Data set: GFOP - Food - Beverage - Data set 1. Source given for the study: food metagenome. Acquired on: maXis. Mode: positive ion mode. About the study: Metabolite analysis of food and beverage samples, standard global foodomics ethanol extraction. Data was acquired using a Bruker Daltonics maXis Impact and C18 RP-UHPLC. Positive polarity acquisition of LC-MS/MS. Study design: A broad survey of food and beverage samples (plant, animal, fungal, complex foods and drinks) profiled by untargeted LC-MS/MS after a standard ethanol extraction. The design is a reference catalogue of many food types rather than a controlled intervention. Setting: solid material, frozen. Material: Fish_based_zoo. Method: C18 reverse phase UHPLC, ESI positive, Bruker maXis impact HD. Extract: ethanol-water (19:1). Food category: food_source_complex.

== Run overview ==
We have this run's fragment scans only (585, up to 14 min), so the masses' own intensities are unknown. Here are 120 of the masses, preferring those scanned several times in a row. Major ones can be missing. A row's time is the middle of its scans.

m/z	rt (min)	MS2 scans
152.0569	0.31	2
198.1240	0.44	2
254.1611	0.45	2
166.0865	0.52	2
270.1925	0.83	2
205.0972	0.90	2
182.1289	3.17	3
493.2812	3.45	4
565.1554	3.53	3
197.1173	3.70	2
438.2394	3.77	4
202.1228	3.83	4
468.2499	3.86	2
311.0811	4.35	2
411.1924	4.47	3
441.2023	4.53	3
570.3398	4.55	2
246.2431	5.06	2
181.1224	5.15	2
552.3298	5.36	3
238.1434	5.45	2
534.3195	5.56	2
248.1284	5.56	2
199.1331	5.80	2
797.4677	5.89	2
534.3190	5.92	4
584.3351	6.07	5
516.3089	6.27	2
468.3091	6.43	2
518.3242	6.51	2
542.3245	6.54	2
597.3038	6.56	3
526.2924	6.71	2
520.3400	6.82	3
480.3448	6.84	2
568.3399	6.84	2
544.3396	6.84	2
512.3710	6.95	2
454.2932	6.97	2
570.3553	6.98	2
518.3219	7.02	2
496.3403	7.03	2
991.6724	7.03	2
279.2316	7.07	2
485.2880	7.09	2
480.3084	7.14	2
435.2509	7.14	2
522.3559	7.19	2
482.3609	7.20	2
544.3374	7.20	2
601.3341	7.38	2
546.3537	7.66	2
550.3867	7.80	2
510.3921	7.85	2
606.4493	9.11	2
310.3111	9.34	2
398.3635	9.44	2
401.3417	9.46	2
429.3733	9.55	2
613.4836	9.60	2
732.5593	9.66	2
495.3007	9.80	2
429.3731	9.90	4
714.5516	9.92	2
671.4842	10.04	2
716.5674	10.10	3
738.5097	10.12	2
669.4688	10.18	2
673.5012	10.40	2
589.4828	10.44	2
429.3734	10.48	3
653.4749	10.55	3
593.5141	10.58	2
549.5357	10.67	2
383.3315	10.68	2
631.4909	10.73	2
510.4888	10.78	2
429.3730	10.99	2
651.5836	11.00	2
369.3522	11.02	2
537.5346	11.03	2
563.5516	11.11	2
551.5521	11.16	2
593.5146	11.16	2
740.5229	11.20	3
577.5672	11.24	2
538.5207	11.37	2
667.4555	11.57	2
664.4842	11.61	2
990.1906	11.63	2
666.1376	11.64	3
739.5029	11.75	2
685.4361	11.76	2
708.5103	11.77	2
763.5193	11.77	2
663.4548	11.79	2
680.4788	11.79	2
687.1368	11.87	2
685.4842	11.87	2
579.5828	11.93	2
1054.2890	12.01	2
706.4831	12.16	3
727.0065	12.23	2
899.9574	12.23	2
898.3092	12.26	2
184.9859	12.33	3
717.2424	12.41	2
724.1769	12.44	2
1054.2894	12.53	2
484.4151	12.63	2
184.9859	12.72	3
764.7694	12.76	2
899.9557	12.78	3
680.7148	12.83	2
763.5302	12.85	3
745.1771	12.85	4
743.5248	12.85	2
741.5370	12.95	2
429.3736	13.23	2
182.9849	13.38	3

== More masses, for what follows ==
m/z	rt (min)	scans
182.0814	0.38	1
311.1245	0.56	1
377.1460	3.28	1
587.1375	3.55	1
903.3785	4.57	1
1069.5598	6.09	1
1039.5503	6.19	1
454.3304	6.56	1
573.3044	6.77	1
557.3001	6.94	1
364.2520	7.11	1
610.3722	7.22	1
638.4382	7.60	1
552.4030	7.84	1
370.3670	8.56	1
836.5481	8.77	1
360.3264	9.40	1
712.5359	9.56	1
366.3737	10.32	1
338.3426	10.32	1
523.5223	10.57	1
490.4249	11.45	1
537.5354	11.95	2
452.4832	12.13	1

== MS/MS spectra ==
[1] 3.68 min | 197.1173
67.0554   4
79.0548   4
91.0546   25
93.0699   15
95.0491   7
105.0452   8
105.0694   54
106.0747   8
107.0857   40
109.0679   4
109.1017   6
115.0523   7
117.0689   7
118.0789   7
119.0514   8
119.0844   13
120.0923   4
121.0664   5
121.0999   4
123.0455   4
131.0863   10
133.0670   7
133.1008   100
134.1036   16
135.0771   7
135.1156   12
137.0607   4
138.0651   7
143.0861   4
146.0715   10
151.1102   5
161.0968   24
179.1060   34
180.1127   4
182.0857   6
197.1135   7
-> Neutral formula C11H16O3 ([M+H]+); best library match Loliolide, SMILES CC1(C)CC(O)CC2(C)OC(=O)C=C12.
Fragment ions:
179.1060 C11H15O2+ (loss of H2O)
161.0968 C11H13O+ (loss of 2 H2O)
143.0861 C11H11+ (loss of 3 H2O)
137.0607 C8H9O2+ (loss of C3H8O)
133.1008 C10H13+ (loss of CH2O2 + H2O)
131.0863 C10H11+
109.1017 C8H13+ (loss of C3H4O3)
107.0857 C8H11+ (loss of C3H6O3)
105.0694 C8H9+ (loss of C3H8O3)
95.0491 C6H7O+
93.0699 C7H9+
91.0546 C7H7+
79.0548 C6H7+

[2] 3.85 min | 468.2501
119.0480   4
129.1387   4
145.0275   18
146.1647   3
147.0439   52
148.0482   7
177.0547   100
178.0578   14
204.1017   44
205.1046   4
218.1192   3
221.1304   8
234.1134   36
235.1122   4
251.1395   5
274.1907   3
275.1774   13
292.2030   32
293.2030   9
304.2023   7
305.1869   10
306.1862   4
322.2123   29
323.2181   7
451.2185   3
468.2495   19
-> [M+H]+ of C26H33N3O5; a weak lead is COc1cc(C=CC(=O)NCCCCN(CCCN)C(=O)C=Cc2ccc(O)cc2)ccc1O or something close to it. Confidence 0.53. Likely class: Cinnamic acids and derivatives.
Fragment ions:
468.2495 C26H34N3O5+ precursor
322.2123 C17H28N3O3+
305.1869 C17H25N2O3+
304.2023 C17H26N3O2+
292.2030 C16H26N3O2+
251.1395 C13H19N2O3+
235.1122 C17H15O+
234.1134 C13H16NO3+
204.1017 C12H14NO2+
177.0547 C10H9O3+
147.0439 C9H7O2+
Candidates for C26H33N3O5 [M+H]+, with the chance of each:
COc1cc(C=CC(=O)NCCCCN(CCCN)C(=O)C=Cc2ccc(O)cc2)ccc1O, p=12%
COc1cc(C=CC(=O)NCCCCNCCCNC(=O)C=Cc2ccc(O)cc2)ccc1O, p=11%
COc1cc(C=CC(=O)N(CCCCN)CCCNC(=O)C=Cc2ccc(O)cc2)ccc1O, p=10%
COc1cc(C=CC(=O)NCCCNCCCCNC(=O)C=Cc2ccc(O)cc2)ccc1O, p=5%
other, p=62%

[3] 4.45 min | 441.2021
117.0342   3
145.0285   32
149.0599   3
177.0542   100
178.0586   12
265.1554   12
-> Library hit: Diferuloyl putrescine; C24H28N2O6; [M+H]+; COc1cc(C=CC(=O)NCCCCNC(=O)C=Cc2ccc(O)c(OC)c2)ccc1O.
Fragment ions:
265.1554 C14H21N2O3+ (piece *NCCCCNC(=O)C=Cc1ccc(O)c(OC)c1)
177.0542 C10H9O3+ feruloyl acylium
149.0599 C9H9O2+ (piece *C=Cc1ccc(O)c(OC)c1)
145.0285 C9H5O2+
117.0342 C8H5O+

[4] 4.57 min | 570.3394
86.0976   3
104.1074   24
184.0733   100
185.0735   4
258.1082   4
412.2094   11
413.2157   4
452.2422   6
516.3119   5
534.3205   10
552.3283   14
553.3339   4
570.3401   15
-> Tentatively the lipid LPC 18:1;O3 (C26H52NO10P, [M+H]+). Confidence 0.92.
Fragment ions:
570.3401 C26H53NO10P+ precursor
552.3283 C26H51NO9P+ (loss of H2O)
534.3205 C26H49NO8P+ (loss of 2 H2O)
452.2422 C20H39NO8P+
412.2094 C17H35NO8P+
184.0733 C5H15NO4P+
104.1074 C5H14NO+

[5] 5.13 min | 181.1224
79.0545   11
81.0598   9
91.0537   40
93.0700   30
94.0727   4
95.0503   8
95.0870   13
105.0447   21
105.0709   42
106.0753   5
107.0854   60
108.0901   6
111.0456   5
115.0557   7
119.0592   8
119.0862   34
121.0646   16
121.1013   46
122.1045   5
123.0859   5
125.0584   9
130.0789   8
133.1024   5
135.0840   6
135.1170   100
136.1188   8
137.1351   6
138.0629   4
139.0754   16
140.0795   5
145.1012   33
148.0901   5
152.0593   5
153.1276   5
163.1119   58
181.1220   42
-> Likely Dihydroactinidiolide, CC1(C)CCCC2(C)OC(=O)C=C12 (C11H16O2, [M+H]+). Confidence 0.80.
Fragment ions:
181.1220 C11H17O2+ precursor
163.1119 C11H15O+ (loss of H2O)
153.1276 C10H17O+ (loss of CO)
145.1012 C11H13+ (loss of 2 H2O)
139.0754 C8H11O2+ (loss of C3H6)
135.1170 C10H15+ (loss of CH2O2)
121.1013 C9H13+ (loss of C2H4O2)
121.0646 C8H9O+ (loss of C3H8O)
119.0862 C9H11+ (loss of C2H6O2)
107.0854 C8H11+ (loss of C3H6O2)
105.0709 C8H9+ (loss of C3H8O2)
93.0700 C7H9+ (loss of C4H8O2)
91.0537 C7H7+ (loss of C4H10O2)
79.0545 C6H7+
Candidates for C11H16O2 [M+H]+, with the chance of each:
Dihydroactinidiolide, CC1(C)CCCC2(C)OC(=O)C=C12, p=80%
other, p=20%

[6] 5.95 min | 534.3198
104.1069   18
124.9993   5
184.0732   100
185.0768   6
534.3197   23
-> Probably PC 18:2, C26H48NO8P, as [M+H]+. Confidence 0.86.
Fragment ions:
534.3197 C26H49NO8P+ precursor
184.0732 C5H15NO4P+
124.9993 C2H6O4P+
104.1069 C5H14NO+

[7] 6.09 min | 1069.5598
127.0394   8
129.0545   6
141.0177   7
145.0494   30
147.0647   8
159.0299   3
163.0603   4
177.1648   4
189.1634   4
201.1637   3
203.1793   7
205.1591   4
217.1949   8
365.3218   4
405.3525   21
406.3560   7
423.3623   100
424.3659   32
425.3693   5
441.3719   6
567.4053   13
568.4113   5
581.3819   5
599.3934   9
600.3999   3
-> Likely Soyasaponin bg, CC1=C(O)C(=O)CC(OC2CC(C)(C)CC3C4=CCC5C6(C)CCC(OC7OC(C(=O)O)C(O)C(O)C7OC7OC(CO)C(O)C(O)C7OC7OC(C)C(O)C(O)C7O)C(C)(CO)C6CCC5(C)C4(C)CCC23C)O1 or a close isomer (C54H84O21, [M+H]+). Confidence 0.72.
Fragment ions:
599.3934 C36H55O7+
441.3719 C30H49O2+
423.3623 C30H47O+
405.3525 C30H45+
217.1949 C16H25+
203.1793 C15H23+
147.0647 C6H11O4+
145.0494 C6H9O4+
141.0177 C6H5O4+
129.0545 C6H9O3+
127.0394 C6H7O3+

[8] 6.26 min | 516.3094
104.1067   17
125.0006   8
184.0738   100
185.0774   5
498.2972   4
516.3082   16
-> lysophosphatidylcholine; LPC 18:4; C26H46NO7P; [M+H]+.
Fragment ions:
516.3082 C26H47NO7P+ precursor
184.0738 C5H15NO4P+
125.0006 C2H6O4P+
104.1067 C5H14NO+

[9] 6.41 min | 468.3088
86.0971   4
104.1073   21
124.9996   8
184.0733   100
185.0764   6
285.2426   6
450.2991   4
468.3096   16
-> Level 3: LPC 14:0 | C22H46NO7P | [M+H]+.
Fragment ions:
468.3096 C22H47NO7P+ precursor
285.2426 C17H33O3+
184.0733 C5H15NO4P+
124.9996 C2H6O4P+
104.1073 C5H14NO+

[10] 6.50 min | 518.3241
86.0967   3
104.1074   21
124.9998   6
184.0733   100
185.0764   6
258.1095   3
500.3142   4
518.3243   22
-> LPC 18:3, C26H48NO7P, [M+H]+; lysophosphatidylcholine by its class-specific fragments.
Fragment ions:
518.3243 C26H49NO7P+ precursor
500.3142 C26H47NO6P+ (loss of H2O)
184.0733 C5H15NO4P+
124.9998 C2H6O4P+
104.1074 C5H14NO+

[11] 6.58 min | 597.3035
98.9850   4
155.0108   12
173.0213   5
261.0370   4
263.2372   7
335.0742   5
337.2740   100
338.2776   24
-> Tentatively the lipid LPI 18:2 (C27H49O12P, [M+H]+). Confidence 0.67.
Fragment ions:
337.2740 C21H37O3+
335.0742 C9H20O11P+
263.2372 C18H31O+
261.0370 C6H14O9P+
173.0213 C3H10O6P+
155.0108 C3H8O5P+
98.9850 H4O4P+

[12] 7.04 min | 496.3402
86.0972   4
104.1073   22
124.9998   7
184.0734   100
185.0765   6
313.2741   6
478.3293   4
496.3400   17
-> Lipid: LPC 16:0 (C24H50NO7P, [M+H]+).
Fragment ions:
496.3400 C24H51NO7P+ precursor
313.2741 C19H37O3+
184.0734 C5H15NO4P+
124.9998 C2H6O4P+
104.1073 C5H14NO+
86.0972 C5H12N+

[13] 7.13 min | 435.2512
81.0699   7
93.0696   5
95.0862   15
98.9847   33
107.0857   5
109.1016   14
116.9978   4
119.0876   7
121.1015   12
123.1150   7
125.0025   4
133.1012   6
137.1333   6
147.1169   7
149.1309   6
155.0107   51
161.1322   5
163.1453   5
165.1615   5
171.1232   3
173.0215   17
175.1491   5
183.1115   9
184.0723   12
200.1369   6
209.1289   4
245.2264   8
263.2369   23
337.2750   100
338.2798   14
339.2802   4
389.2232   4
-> Tentatively the lipid LPA 18:2 (C21H39O7P, [M+H]+). Confidence 0.57.
Fragment ions:
337.2750 C21H37O3+ (loss of H3PO4)
263.2369 C18H31O+
245.2264 C18H29+
175.1491 C13H19+
173.0215 C3H10O6P+
161.1322 C12H17+
155.0107 C3H8O5P+
147.1169 C11H15+
137.1333 C10H17+
133.1012 C10H13+
121.1015 C9H13+
109.1016 C8H13+
107.0857 C8H11+
98.9847 H4O4P+
95.0862 C7H11+
93.0696 C7H9+
81.0699 C6H9+

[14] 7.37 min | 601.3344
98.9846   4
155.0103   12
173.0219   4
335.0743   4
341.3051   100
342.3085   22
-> Probably LPI 18:0, C27H53O12P, as [M+H]+. Confidence 0.78.
Fragment ions:
341.3051 C21H41O3+
155.0103 C3H8O5P+

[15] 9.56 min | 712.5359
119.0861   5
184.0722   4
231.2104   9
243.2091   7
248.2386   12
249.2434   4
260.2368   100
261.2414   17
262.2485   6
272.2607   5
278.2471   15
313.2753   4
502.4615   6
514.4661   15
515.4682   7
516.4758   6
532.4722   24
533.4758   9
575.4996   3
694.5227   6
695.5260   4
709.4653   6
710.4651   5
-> Tentatively the lipid HexCer 34:3;O3 (C40H73NO9, [M+H]+). Confidence 0.59.
Fragment ions:
532.4722 C34H62NO3+
502.4615 C33H60NO2+
278.2471 C18H32NO+
260.2368 C18H30N+
231.2104 C17H27+
119.0861 C9H11+

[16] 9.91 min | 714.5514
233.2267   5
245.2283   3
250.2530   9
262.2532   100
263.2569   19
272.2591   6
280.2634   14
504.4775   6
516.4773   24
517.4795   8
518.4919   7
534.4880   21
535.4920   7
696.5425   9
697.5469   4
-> Tentatively the lipid HexCer 34:2;O3 (C40H75NO9, [M+H]+). Confidence 0.53.
Fragment ions:
696.5425 C40H74NO8+ (loss of H2O)
534.4880 C34H64NO3+
518.4919 C34H64NO2+
516.4773 C34H62NO2+
504.4775 C33H62NO2+
280.2634 C18H34NO+
272.2591 C16H34NO2+
262.2532 C18H32N+
250.2530 C17H32N+
233.2267 C17H29+

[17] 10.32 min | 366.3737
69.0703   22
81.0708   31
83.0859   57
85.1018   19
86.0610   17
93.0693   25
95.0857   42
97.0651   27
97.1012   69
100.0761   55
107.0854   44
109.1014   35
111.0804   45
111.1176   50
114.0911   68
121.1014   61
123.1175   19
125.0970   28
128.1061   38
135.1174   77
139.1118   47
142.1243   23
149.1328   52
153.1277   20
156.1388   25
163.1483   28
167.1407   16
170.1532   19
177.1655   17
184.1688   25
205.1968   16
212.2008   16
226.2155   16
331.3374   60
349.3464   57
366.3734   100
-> Tentatively the lipid FA 24:1 amide (C24H47NO, [M+H]+). Confidence 0.54.
Fragment ions:
366.3734 C24H48NO+ precursor
349.3464 C24H45O+ (loss of NH3)
331.3374 C24H43+ (loss of H2O + NH3)
212.2008 C13H26NO+
184.1688 C11H22NO+
170.1532 C10H20NO+
163.1483 C12H19+
156.1388 C9H18NO+
153.1277 C10H17O+
149.1328 C11H17+
139.1118 C9H15O+
135.1174 C10H15+
125.0970 C8H13O+
123.1175 C9H15+
121.1014 C9H13+
114.0911 C6H12NO+
111.1176 C8H15+
111.0804 C7H11O+
109.1014 C8H13+
107.0854 C8H11+
100.0761 C5H10NO+
97.1012 C7H13+
97.0651 C6H9O+
95.0857 C7H11+
93.0693 C7H9+
86.0610 C4H8NO+
85.1018 C6H13+
83.0859 C6H11+
81.0708 C6H9+
69.0703 C5H9+

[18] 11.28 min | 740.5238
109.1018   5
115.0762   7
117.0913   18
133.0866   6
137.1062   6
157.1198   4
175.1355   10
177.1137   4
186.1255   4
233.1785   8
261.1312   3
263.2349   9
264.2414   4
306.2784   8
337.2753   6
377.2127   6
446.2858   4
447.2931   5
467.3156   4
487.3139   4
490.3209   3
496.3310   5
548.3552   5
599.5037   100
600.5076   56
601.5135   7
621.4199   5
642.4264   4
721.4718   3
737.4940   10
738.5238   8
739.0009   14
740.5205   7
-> phosphatidylethanolamine; PE 36:4; C41H74NO8P; [M+H]+. Only the total of carbons and double bonds is known.
Fragment ions:
740.5205 C41H75NO8P+ precursor
599.5037 C39H67O4+
377.2127 C25H29O3+
337.2753 C21H37O3+
306.2784 C20H36NO+
175.1355 C12H17N+•
117.0913 C6H13O2+
115.0762 C6H11O2+
109.1018 C8H13+

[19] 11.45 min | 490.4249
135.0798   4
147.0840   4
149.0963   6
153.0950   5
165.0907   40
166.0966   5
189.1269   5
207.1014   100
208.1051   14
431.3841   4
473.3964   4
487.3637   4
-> C31H52O3, seen as [M+NH4]+. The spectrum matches alpha-TOCHOPHERYL ACETATE, CC(=O)Oc1c(C)c(C)c2c(c1C)CCC(C)(CCCC(C)CCCC(C)CCCC(C)C)O2 (MSI level 2). Chain, branch and double-bond positions are not determined.
Fragment ions:
207.1014 C12H15O3+
189.1269 C13H17O+
165.0907 C10H13O2+
149.0963 C10H13O+
135.0798 C9H11O+

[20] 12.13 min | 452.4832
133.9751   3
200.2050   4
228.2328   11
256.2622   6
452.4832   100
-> [M+H]+ of C30H61NO; a weak lead is N-hexadecyltetradecanamide, CCCCCCCCCCCCCCCCNC(=O)CCCCCCCCCCCCC or something close to it.

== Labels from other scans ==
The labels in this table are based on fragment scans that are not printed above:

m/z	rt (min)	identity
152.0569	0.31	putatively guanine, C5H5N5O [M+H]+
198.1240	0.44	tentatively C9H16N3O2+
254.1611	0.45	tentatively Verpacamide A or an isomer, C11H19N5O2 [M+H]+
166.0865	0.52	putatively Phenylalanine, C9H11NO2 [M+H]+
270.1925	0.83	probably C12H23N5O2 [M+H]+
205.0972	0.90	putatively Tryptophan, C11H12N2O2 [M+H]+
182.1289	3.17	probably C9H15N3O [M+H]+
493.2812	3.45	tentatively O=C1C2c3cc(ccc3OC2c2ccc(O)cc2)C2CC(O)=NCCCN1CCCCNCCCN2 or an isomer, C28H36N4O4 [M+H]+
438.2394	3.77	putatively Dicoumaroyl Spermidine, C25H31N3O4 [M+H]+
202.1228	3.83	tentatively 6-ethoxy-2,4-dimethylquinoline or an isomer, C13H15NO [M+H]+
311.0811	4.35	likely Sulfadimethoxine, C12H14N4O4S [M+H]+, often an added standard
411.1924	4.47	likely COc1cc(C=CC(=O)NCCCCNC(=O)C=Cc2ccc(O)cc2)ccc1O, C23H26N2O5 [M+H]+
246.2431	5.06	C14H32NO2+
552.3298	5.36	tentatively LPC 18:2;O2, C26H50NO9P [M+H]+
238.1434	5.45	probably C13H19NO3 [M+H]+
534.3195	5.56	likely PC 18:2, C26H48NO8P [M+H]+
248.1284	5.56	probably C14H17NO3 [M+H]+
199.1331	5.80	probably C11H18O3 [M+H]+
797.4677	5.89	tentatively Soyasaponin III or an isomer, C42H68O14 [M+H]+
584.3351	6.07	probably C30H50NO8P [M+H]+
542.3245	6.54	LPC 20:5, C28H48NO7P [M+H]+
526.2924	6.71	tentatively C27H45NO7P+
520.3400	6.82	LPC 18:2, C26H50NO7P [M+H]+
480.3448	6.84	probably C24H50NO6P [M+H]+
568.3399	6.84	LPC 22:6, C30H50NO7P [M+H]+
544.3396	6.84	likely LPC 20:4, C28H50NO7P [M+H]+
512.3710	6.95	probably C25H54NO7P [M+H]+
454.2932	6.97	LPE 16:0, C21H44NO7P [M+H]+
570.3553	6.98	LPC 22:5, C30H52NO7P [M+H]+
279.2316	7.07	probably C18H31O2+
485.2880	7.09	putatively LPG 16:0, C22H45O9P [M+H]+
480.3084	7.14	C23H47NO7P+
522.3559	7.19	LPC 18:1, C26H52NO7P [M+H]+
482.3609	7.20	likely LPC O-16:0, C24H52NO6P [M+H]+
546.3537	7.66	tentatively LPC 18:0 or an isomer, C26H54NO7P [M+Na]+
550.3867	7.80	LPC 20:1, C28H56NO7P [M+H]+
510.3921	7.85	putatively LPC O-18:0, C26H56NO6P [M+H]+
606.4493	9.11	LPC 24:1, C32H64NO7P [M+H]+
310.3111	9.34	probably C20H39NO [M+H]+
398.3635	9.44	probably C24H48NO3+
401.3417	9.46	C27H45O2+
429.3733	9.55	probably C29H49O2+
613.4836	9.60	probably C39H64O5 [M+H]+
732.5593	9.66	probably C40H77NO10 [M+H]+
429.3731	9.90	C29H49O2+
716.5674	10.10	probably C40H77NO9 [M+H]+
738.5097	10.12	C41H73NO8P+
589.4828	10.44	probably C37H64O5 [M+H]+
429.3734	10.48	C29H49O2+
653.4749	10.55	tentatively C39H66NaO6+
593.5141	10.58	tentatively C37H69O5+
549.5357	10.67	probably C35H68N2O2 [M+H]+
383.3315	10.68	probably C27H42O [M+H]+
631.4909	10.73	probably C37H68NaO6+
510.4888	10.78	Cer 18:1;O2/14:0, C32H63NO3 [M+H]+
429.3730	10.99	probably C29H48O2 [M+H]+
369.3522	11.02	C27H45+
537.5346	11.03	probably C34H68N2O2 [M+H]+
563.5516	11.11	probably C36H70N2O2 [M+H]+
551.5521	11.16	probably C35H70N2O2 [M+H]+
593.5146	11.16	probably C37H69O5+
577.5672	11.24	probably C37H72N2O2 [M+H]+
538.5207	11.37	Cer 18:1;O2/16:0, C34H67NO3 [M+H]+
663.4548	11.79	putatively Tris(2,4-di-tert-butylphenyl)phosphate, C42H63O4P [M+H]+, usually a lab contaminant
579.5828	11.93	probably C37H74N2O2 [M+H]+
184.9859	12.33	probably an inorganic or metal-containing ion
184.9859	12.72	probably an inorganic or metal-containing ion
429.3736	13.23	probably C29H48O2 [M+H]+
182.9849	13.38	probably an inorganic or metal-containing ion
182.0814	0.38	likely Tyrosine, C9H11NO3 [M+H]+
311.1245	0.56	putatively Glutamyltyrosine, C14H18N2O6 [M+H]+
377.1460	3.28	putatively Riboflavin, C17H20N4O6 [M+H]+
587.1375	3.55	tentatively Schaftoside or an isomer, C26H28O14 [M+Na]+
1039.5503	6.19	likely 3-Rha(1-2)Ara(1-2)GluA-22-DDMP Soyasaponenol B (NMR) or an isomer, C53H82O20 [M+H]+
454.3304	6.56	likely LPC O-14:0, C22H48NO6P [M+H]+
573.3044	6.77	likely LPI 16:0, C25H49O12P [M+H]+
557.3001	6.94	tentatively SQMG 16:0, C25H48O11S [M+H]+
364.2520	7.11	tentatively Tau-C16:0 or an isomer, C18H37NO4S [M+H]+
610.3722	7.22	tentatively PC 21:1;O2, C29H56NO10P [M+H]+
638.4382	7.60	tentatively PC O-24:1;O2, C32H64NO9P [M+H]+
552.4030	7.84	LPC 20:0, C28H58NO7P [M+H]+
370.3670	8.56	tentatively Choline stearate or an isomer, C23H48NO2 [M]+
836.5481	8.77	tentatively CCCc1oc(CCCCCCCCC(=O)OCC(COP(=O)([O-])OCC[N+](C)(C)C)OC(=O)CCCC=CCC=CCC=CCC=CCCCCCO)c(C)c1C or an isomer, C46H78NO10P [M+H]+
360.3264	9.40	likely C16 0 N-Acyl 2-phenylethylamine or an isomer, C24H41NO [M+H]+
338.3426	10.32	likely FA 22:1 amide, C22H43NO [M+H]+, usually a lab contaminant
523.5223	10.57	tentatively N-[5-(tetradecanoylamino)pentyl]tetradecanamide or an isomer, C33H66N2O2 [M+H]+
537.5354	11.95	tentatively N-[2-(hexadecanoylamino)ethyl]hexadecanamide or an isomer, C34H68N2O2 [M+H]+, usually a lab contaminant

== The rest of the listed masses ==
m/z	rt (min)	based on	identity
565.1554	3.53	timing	probably [M+H]+ of the molecule that gives 587.1375 (tentatively Schaftoside or an isomer)
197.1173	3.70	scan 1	putatively Loliolide, C11H16O3 [M+H]+
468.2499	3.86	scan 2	tentatively COc1cc(C=CC(=O)NCCCCN(CCCN)C(=O)C=Cc2ccc(O)cc2)ccc1O or an isomer, C26H33N3O5 [M+H]+
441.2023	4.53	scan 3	putatively Diferuloyl putrescine, C24H28N2O6 [M+H]+
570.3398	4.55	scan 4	tentatively LPC 18:1;O3, C26H52NO10P [M+H]+
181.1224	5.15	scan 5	likely Dihydroactinidiolide, C11H16O2 [M+H]+
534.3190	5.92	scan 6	likely PC 18:2, C26H48NO8P [M+H]+
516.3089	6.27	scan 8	LPC 18:4, C26H46NO7P [M+H]+
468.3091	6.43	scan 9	LPC 14:0, C22H46NO7P [M+H]+
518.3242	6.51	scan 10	LPC 18:3, C26H48NO7P [M+H]+
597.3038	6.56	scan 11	tentatively LPI 18:2, C27H49O12P [M+H]+
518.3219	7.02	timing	probably [M+Na]+ of the molecule that gives 496.3403 (LPC 16:0)
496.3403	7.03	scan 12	LPC 16:0, C24H50NO7P [M+H]+
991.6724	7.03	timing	probably [2M+H]+ of the molecule that gives 496.3403 (LPC 16:0)
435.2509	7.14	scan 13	tentatively LPA 18:2, C21H39O7P [M+H]+
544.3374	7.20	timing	probably [M+Na]+ of the molecule that gives 522.3559 (LPC 18:1)
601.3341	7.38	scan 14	likely LPI 18:0, C27H53O12P [M+H]+
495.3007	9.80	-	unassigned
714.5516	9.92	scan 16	tentatively HexCer 34:2;O3, C40H75NO9 [M+H]+
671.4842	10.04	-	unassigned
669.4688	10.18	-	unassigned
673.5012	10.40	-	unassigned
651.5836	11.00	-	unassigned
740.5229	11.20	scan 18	PE 36:4, C41H74NO8P [M+H]+
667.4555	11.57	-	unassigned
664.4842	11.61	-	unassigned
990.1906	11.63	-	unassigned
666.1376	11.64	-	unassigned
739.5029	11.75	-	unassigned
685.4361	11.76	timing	probably [M+Na]+ of the molecule that gives 663.4548 (putatively Tris(2,4-di-tert-butylphenyl)phosphate), usually a lab contaminant
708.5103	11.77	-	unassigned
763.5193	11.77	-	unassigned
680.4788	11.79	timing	probably [M+NH4]+ of the molecule that gives 663.4548 (putatively Tris(2,4-di-tert-butylphenyl)phosphate), usually a lab contaminant
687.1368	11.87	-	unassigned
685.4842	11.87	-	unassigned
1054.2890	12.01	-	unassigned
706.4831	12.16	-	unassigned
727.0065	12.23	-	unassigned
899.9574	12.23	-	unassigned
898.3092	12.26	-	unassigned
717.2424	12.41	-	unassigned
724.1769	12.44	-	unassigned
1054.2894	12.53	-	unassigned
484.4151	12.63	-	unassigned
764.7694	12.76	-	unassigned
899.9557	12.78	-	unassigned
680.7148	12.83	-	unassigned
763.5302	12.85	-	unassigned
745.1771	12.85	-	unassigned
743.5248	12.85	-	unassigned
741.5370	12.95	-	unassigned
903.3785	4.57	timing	probably [2M+Na]+ of the molecule that gives 441.2023 (putatively Diferuloyl putrescine)
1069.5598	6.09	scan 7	likely Soyasaponin bg or an isomer, C54H84O21 [M+H]+
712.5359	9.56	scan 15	tentatively HexCer 34:3;O3, C40H73NO9 [M+H]+
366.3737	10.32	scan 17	tentatively FA 24:1 amide, C24H47NO [M+H]+, usually a lab contaminant
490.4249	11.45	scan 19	putatively alpha-TOCHOPHERYL ACETATE or an isomer, C31H52O3 [M+NH4]+
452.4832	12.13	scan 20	tentatively N-hexadecyltetradecanamide or an isomer, C30H61NO [M+H]+

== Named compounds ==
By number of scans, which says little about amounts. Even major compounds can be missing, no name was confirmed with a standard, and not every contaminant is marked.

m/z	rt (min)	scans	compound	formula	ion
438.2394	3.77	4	putatively Dicoumaroyl Spermidine	C25H31N3O4	[M+H]+
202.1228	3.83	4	tentatively 6-ethoxy-2,4-dimethylquinoline or an isomer	C13H15NO	[M+H]+
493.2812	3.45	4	tentatively O=C1C2c3cc(ccc3OC2c2ccc(O)cc2)C2CC(O)=NCCCN1CCCCNCCCN2 or an isomer	C28H36N4O4	[M+H]+
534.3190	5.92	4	likely PC 18:2	C26H48NO8P	[M+H]+
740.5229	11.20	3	PE 36:4	C41H74NO8P	[M+H]+
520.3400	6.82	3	LPC 18:2	C26H50NO7P	[M+H]+
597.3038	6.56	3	tentatively LPI 18:2	C27H49O12P	[M+H]+
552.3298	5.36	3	tentatively LPC 18:2;O2	C26H50NO9P	[M+H]+
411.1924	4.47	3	likely COc1cc(C=CC(=O)NCCCCNC(=O)C=Cc2ccc(O)cc2)ccc1O	C23H26N2O5	[M+H]+
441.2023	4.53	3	putatively Diferuloyl putrescine	C24H28N2O6	[M+H]+
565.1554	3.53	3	tentatively Schaftoside or an isomer	C26H28O14	probably [M+H]+
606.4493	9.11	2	LPC 24:1	C32H64NO7P	[M+H]+
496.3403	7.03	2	LPC 16:0	C24H50NO7P	[M+H]+
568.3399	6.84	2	LPC 22:6	C30H50NO7P	[M+H]+
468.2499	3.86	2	tentatively COc1cc(C=CC(=O)NCCCCN(CCCN)C(=O)C=Cc2ccc(O)cc2)ccc1O or an isomer	C26H33N3O5	[M+H]+
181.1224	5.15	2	likely Dihydroactinidiolide	C11H16O2	[M+H]+
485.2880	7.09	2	putatively LPG 16:0	C22H45O9P	[M+H]+
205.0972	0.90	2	putatively Tryptophan	C11H12N2O2	[M+H]+
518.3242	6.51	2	LPC 18:3	C26H48NO7P	[M+H]+
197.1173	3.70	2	putatively Loliolide	C11H16O3	[M+H]+
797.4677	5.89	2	tentatively Soyasaponin III or an isomer	C42H68O14	[M+H]+
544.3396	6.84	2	likely LPC 20:4	C28H50NO7P	[M+H]+
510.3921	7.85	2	putatively LPC O-18:0	C26H56NO6P	[M+H]+
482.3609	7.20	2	likely LPC O-16:0	C24H52NO6P	[M+H]+
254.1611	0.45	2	tentatively Verpacamide A or an isomer	C11H19N5O2	[M+H]+
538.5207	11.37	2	Cer 18:1;O2/16:0	C34H67NO3	[M+H]+
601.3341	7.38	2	likely LPI 18:0	C27H53O12P	[M+H]+
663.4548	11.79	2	putatively Tris(2,4-di-tert-butylphenyl)phosphate, usually a lab contaminant	C42H63O4P	[M+H]+
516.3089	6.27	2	LPC 18:4	C26H46NO7P	[M+H]+
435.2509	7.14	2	tentatively LPA 18:2	C21H39O7P	[M+H]+
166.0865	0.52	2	putatively Phenylalanine	C9H11NO2	[M+H]+
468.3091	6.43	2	LPC 14:0	C22H46NO7P	[M+H]+
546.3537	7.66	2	tentatively LPC 18:0 or an isomer	C26H54NO7P	[M+Na]+
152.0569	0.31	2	putatively guanine	C5H5N5O	[M+H]+
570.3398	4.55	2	tentatively LPC 18:1;O3	C26H52NO10P	[M+H]+
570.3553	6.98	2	LPC 22:5	C30H52NO7P	[M+H]+
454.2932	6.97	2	LPE 16:0	C21H44NO7P	[M+H]+
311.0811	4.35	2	likely Sulfadimethoxine, often an added standard	C12H14N4O4S	[M+H]+
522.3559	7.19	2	LPC 18:1	C26H52NO7P	[M+H]+
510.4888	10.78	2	Cer 18:1;O2/14:0	C32H63NO3	[M+H]+
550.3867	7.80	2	LPC 20:1	C28H56NO7P	[M+H]+
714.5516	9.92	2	tentatively HexCer 34:2;O3	C40H75NO9	[M+H]+
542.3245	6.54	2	LPC 20:5	C28H48NO7P	[M+H]+
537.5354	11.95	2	tentatively N-[2-(hexadecanoylamino)ethyl]hexadecanamide or an isomer, usually a lab contaminant	C34H68N2O2	[M+H]+
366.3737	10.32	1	tentatively FA 24:1 amide, usually a lab contaminant	C24H47NO	[M+H]+
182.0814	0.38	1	likely Tyrosine	C9H11NO3	[M+H]+
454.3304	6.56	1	likely LPC O-14:0	C22H48NO6P	[M+H]+
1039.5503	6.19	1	likely 3-Rha(1-2)Ara(1-2)GluA-22-DDMP Soyasaponenol B (NMR) or an isomer	C53H82O20	[M+H]+
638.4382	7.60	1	tentatively PC O-24:1;O2	C32H64NO9P	[M+H]+
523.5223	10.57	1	tentatively N-[5-(tetradecanoylamino)pentyl]tetradecanamide or an isomer	C33H66N2O2	[M+H]+
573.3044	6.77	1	likely LPI 16:0	C25H49O12P	[M+H]+
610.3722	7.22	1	tentatively PC 21:1;O2	C29H56NO10P	[M+H]+
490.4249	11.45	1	putatively alpha-TOCHOPHERYL ACETATE or an isomer	C31H52O3	[M+NH4]+
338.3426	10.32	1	likely FA 22:1 amide, usually a lab contaminant	C22H43NO	[M+H]+
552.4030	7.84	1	LPC 20:0	C28H58NO7P	[M+H]+
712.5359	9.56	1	tentatively HexCer 34:3;O3	C40H73NO9	[M+H]+
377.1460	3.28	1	putatively Riboflavin	C17H20N4O6	[M+H]+
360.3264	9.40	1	likely C16 0 N-Acyl 2-phenylethylamine or an isomer	C24H41NO	[M+H]+
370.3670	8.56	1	tentatively Choline stearate or an isomer	C23H48NO2	[M]+
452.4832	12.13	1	tentatively N-hexadecyltetradecanamide or an isomer	C30H61NO	[M+H]+
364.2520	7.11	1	tentatively Tau-C16:0 or an isomer	C18H37NO4S	[M+H]+
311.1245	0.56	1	putatively Glutamyltyrosine	C14H18N2O6	[M+H]+
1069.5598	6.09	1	likely Soyasaponin bg or an isomer	C54H84O21	[M+H]+
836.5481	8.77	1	tentatively CCCc1oc(CCCCCCCCC(=O)OCC(COP(=O)([O-])OCC[N+](C)(C)C)OC(=O)CCCC=CCC=CCC=CCC=CCCCCCO)c(C)c1C or an isomer	C46H78NO10P	[M+H]+
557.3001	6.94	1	tentatively SQMG 16:0	C25H48O11S	[M+H]+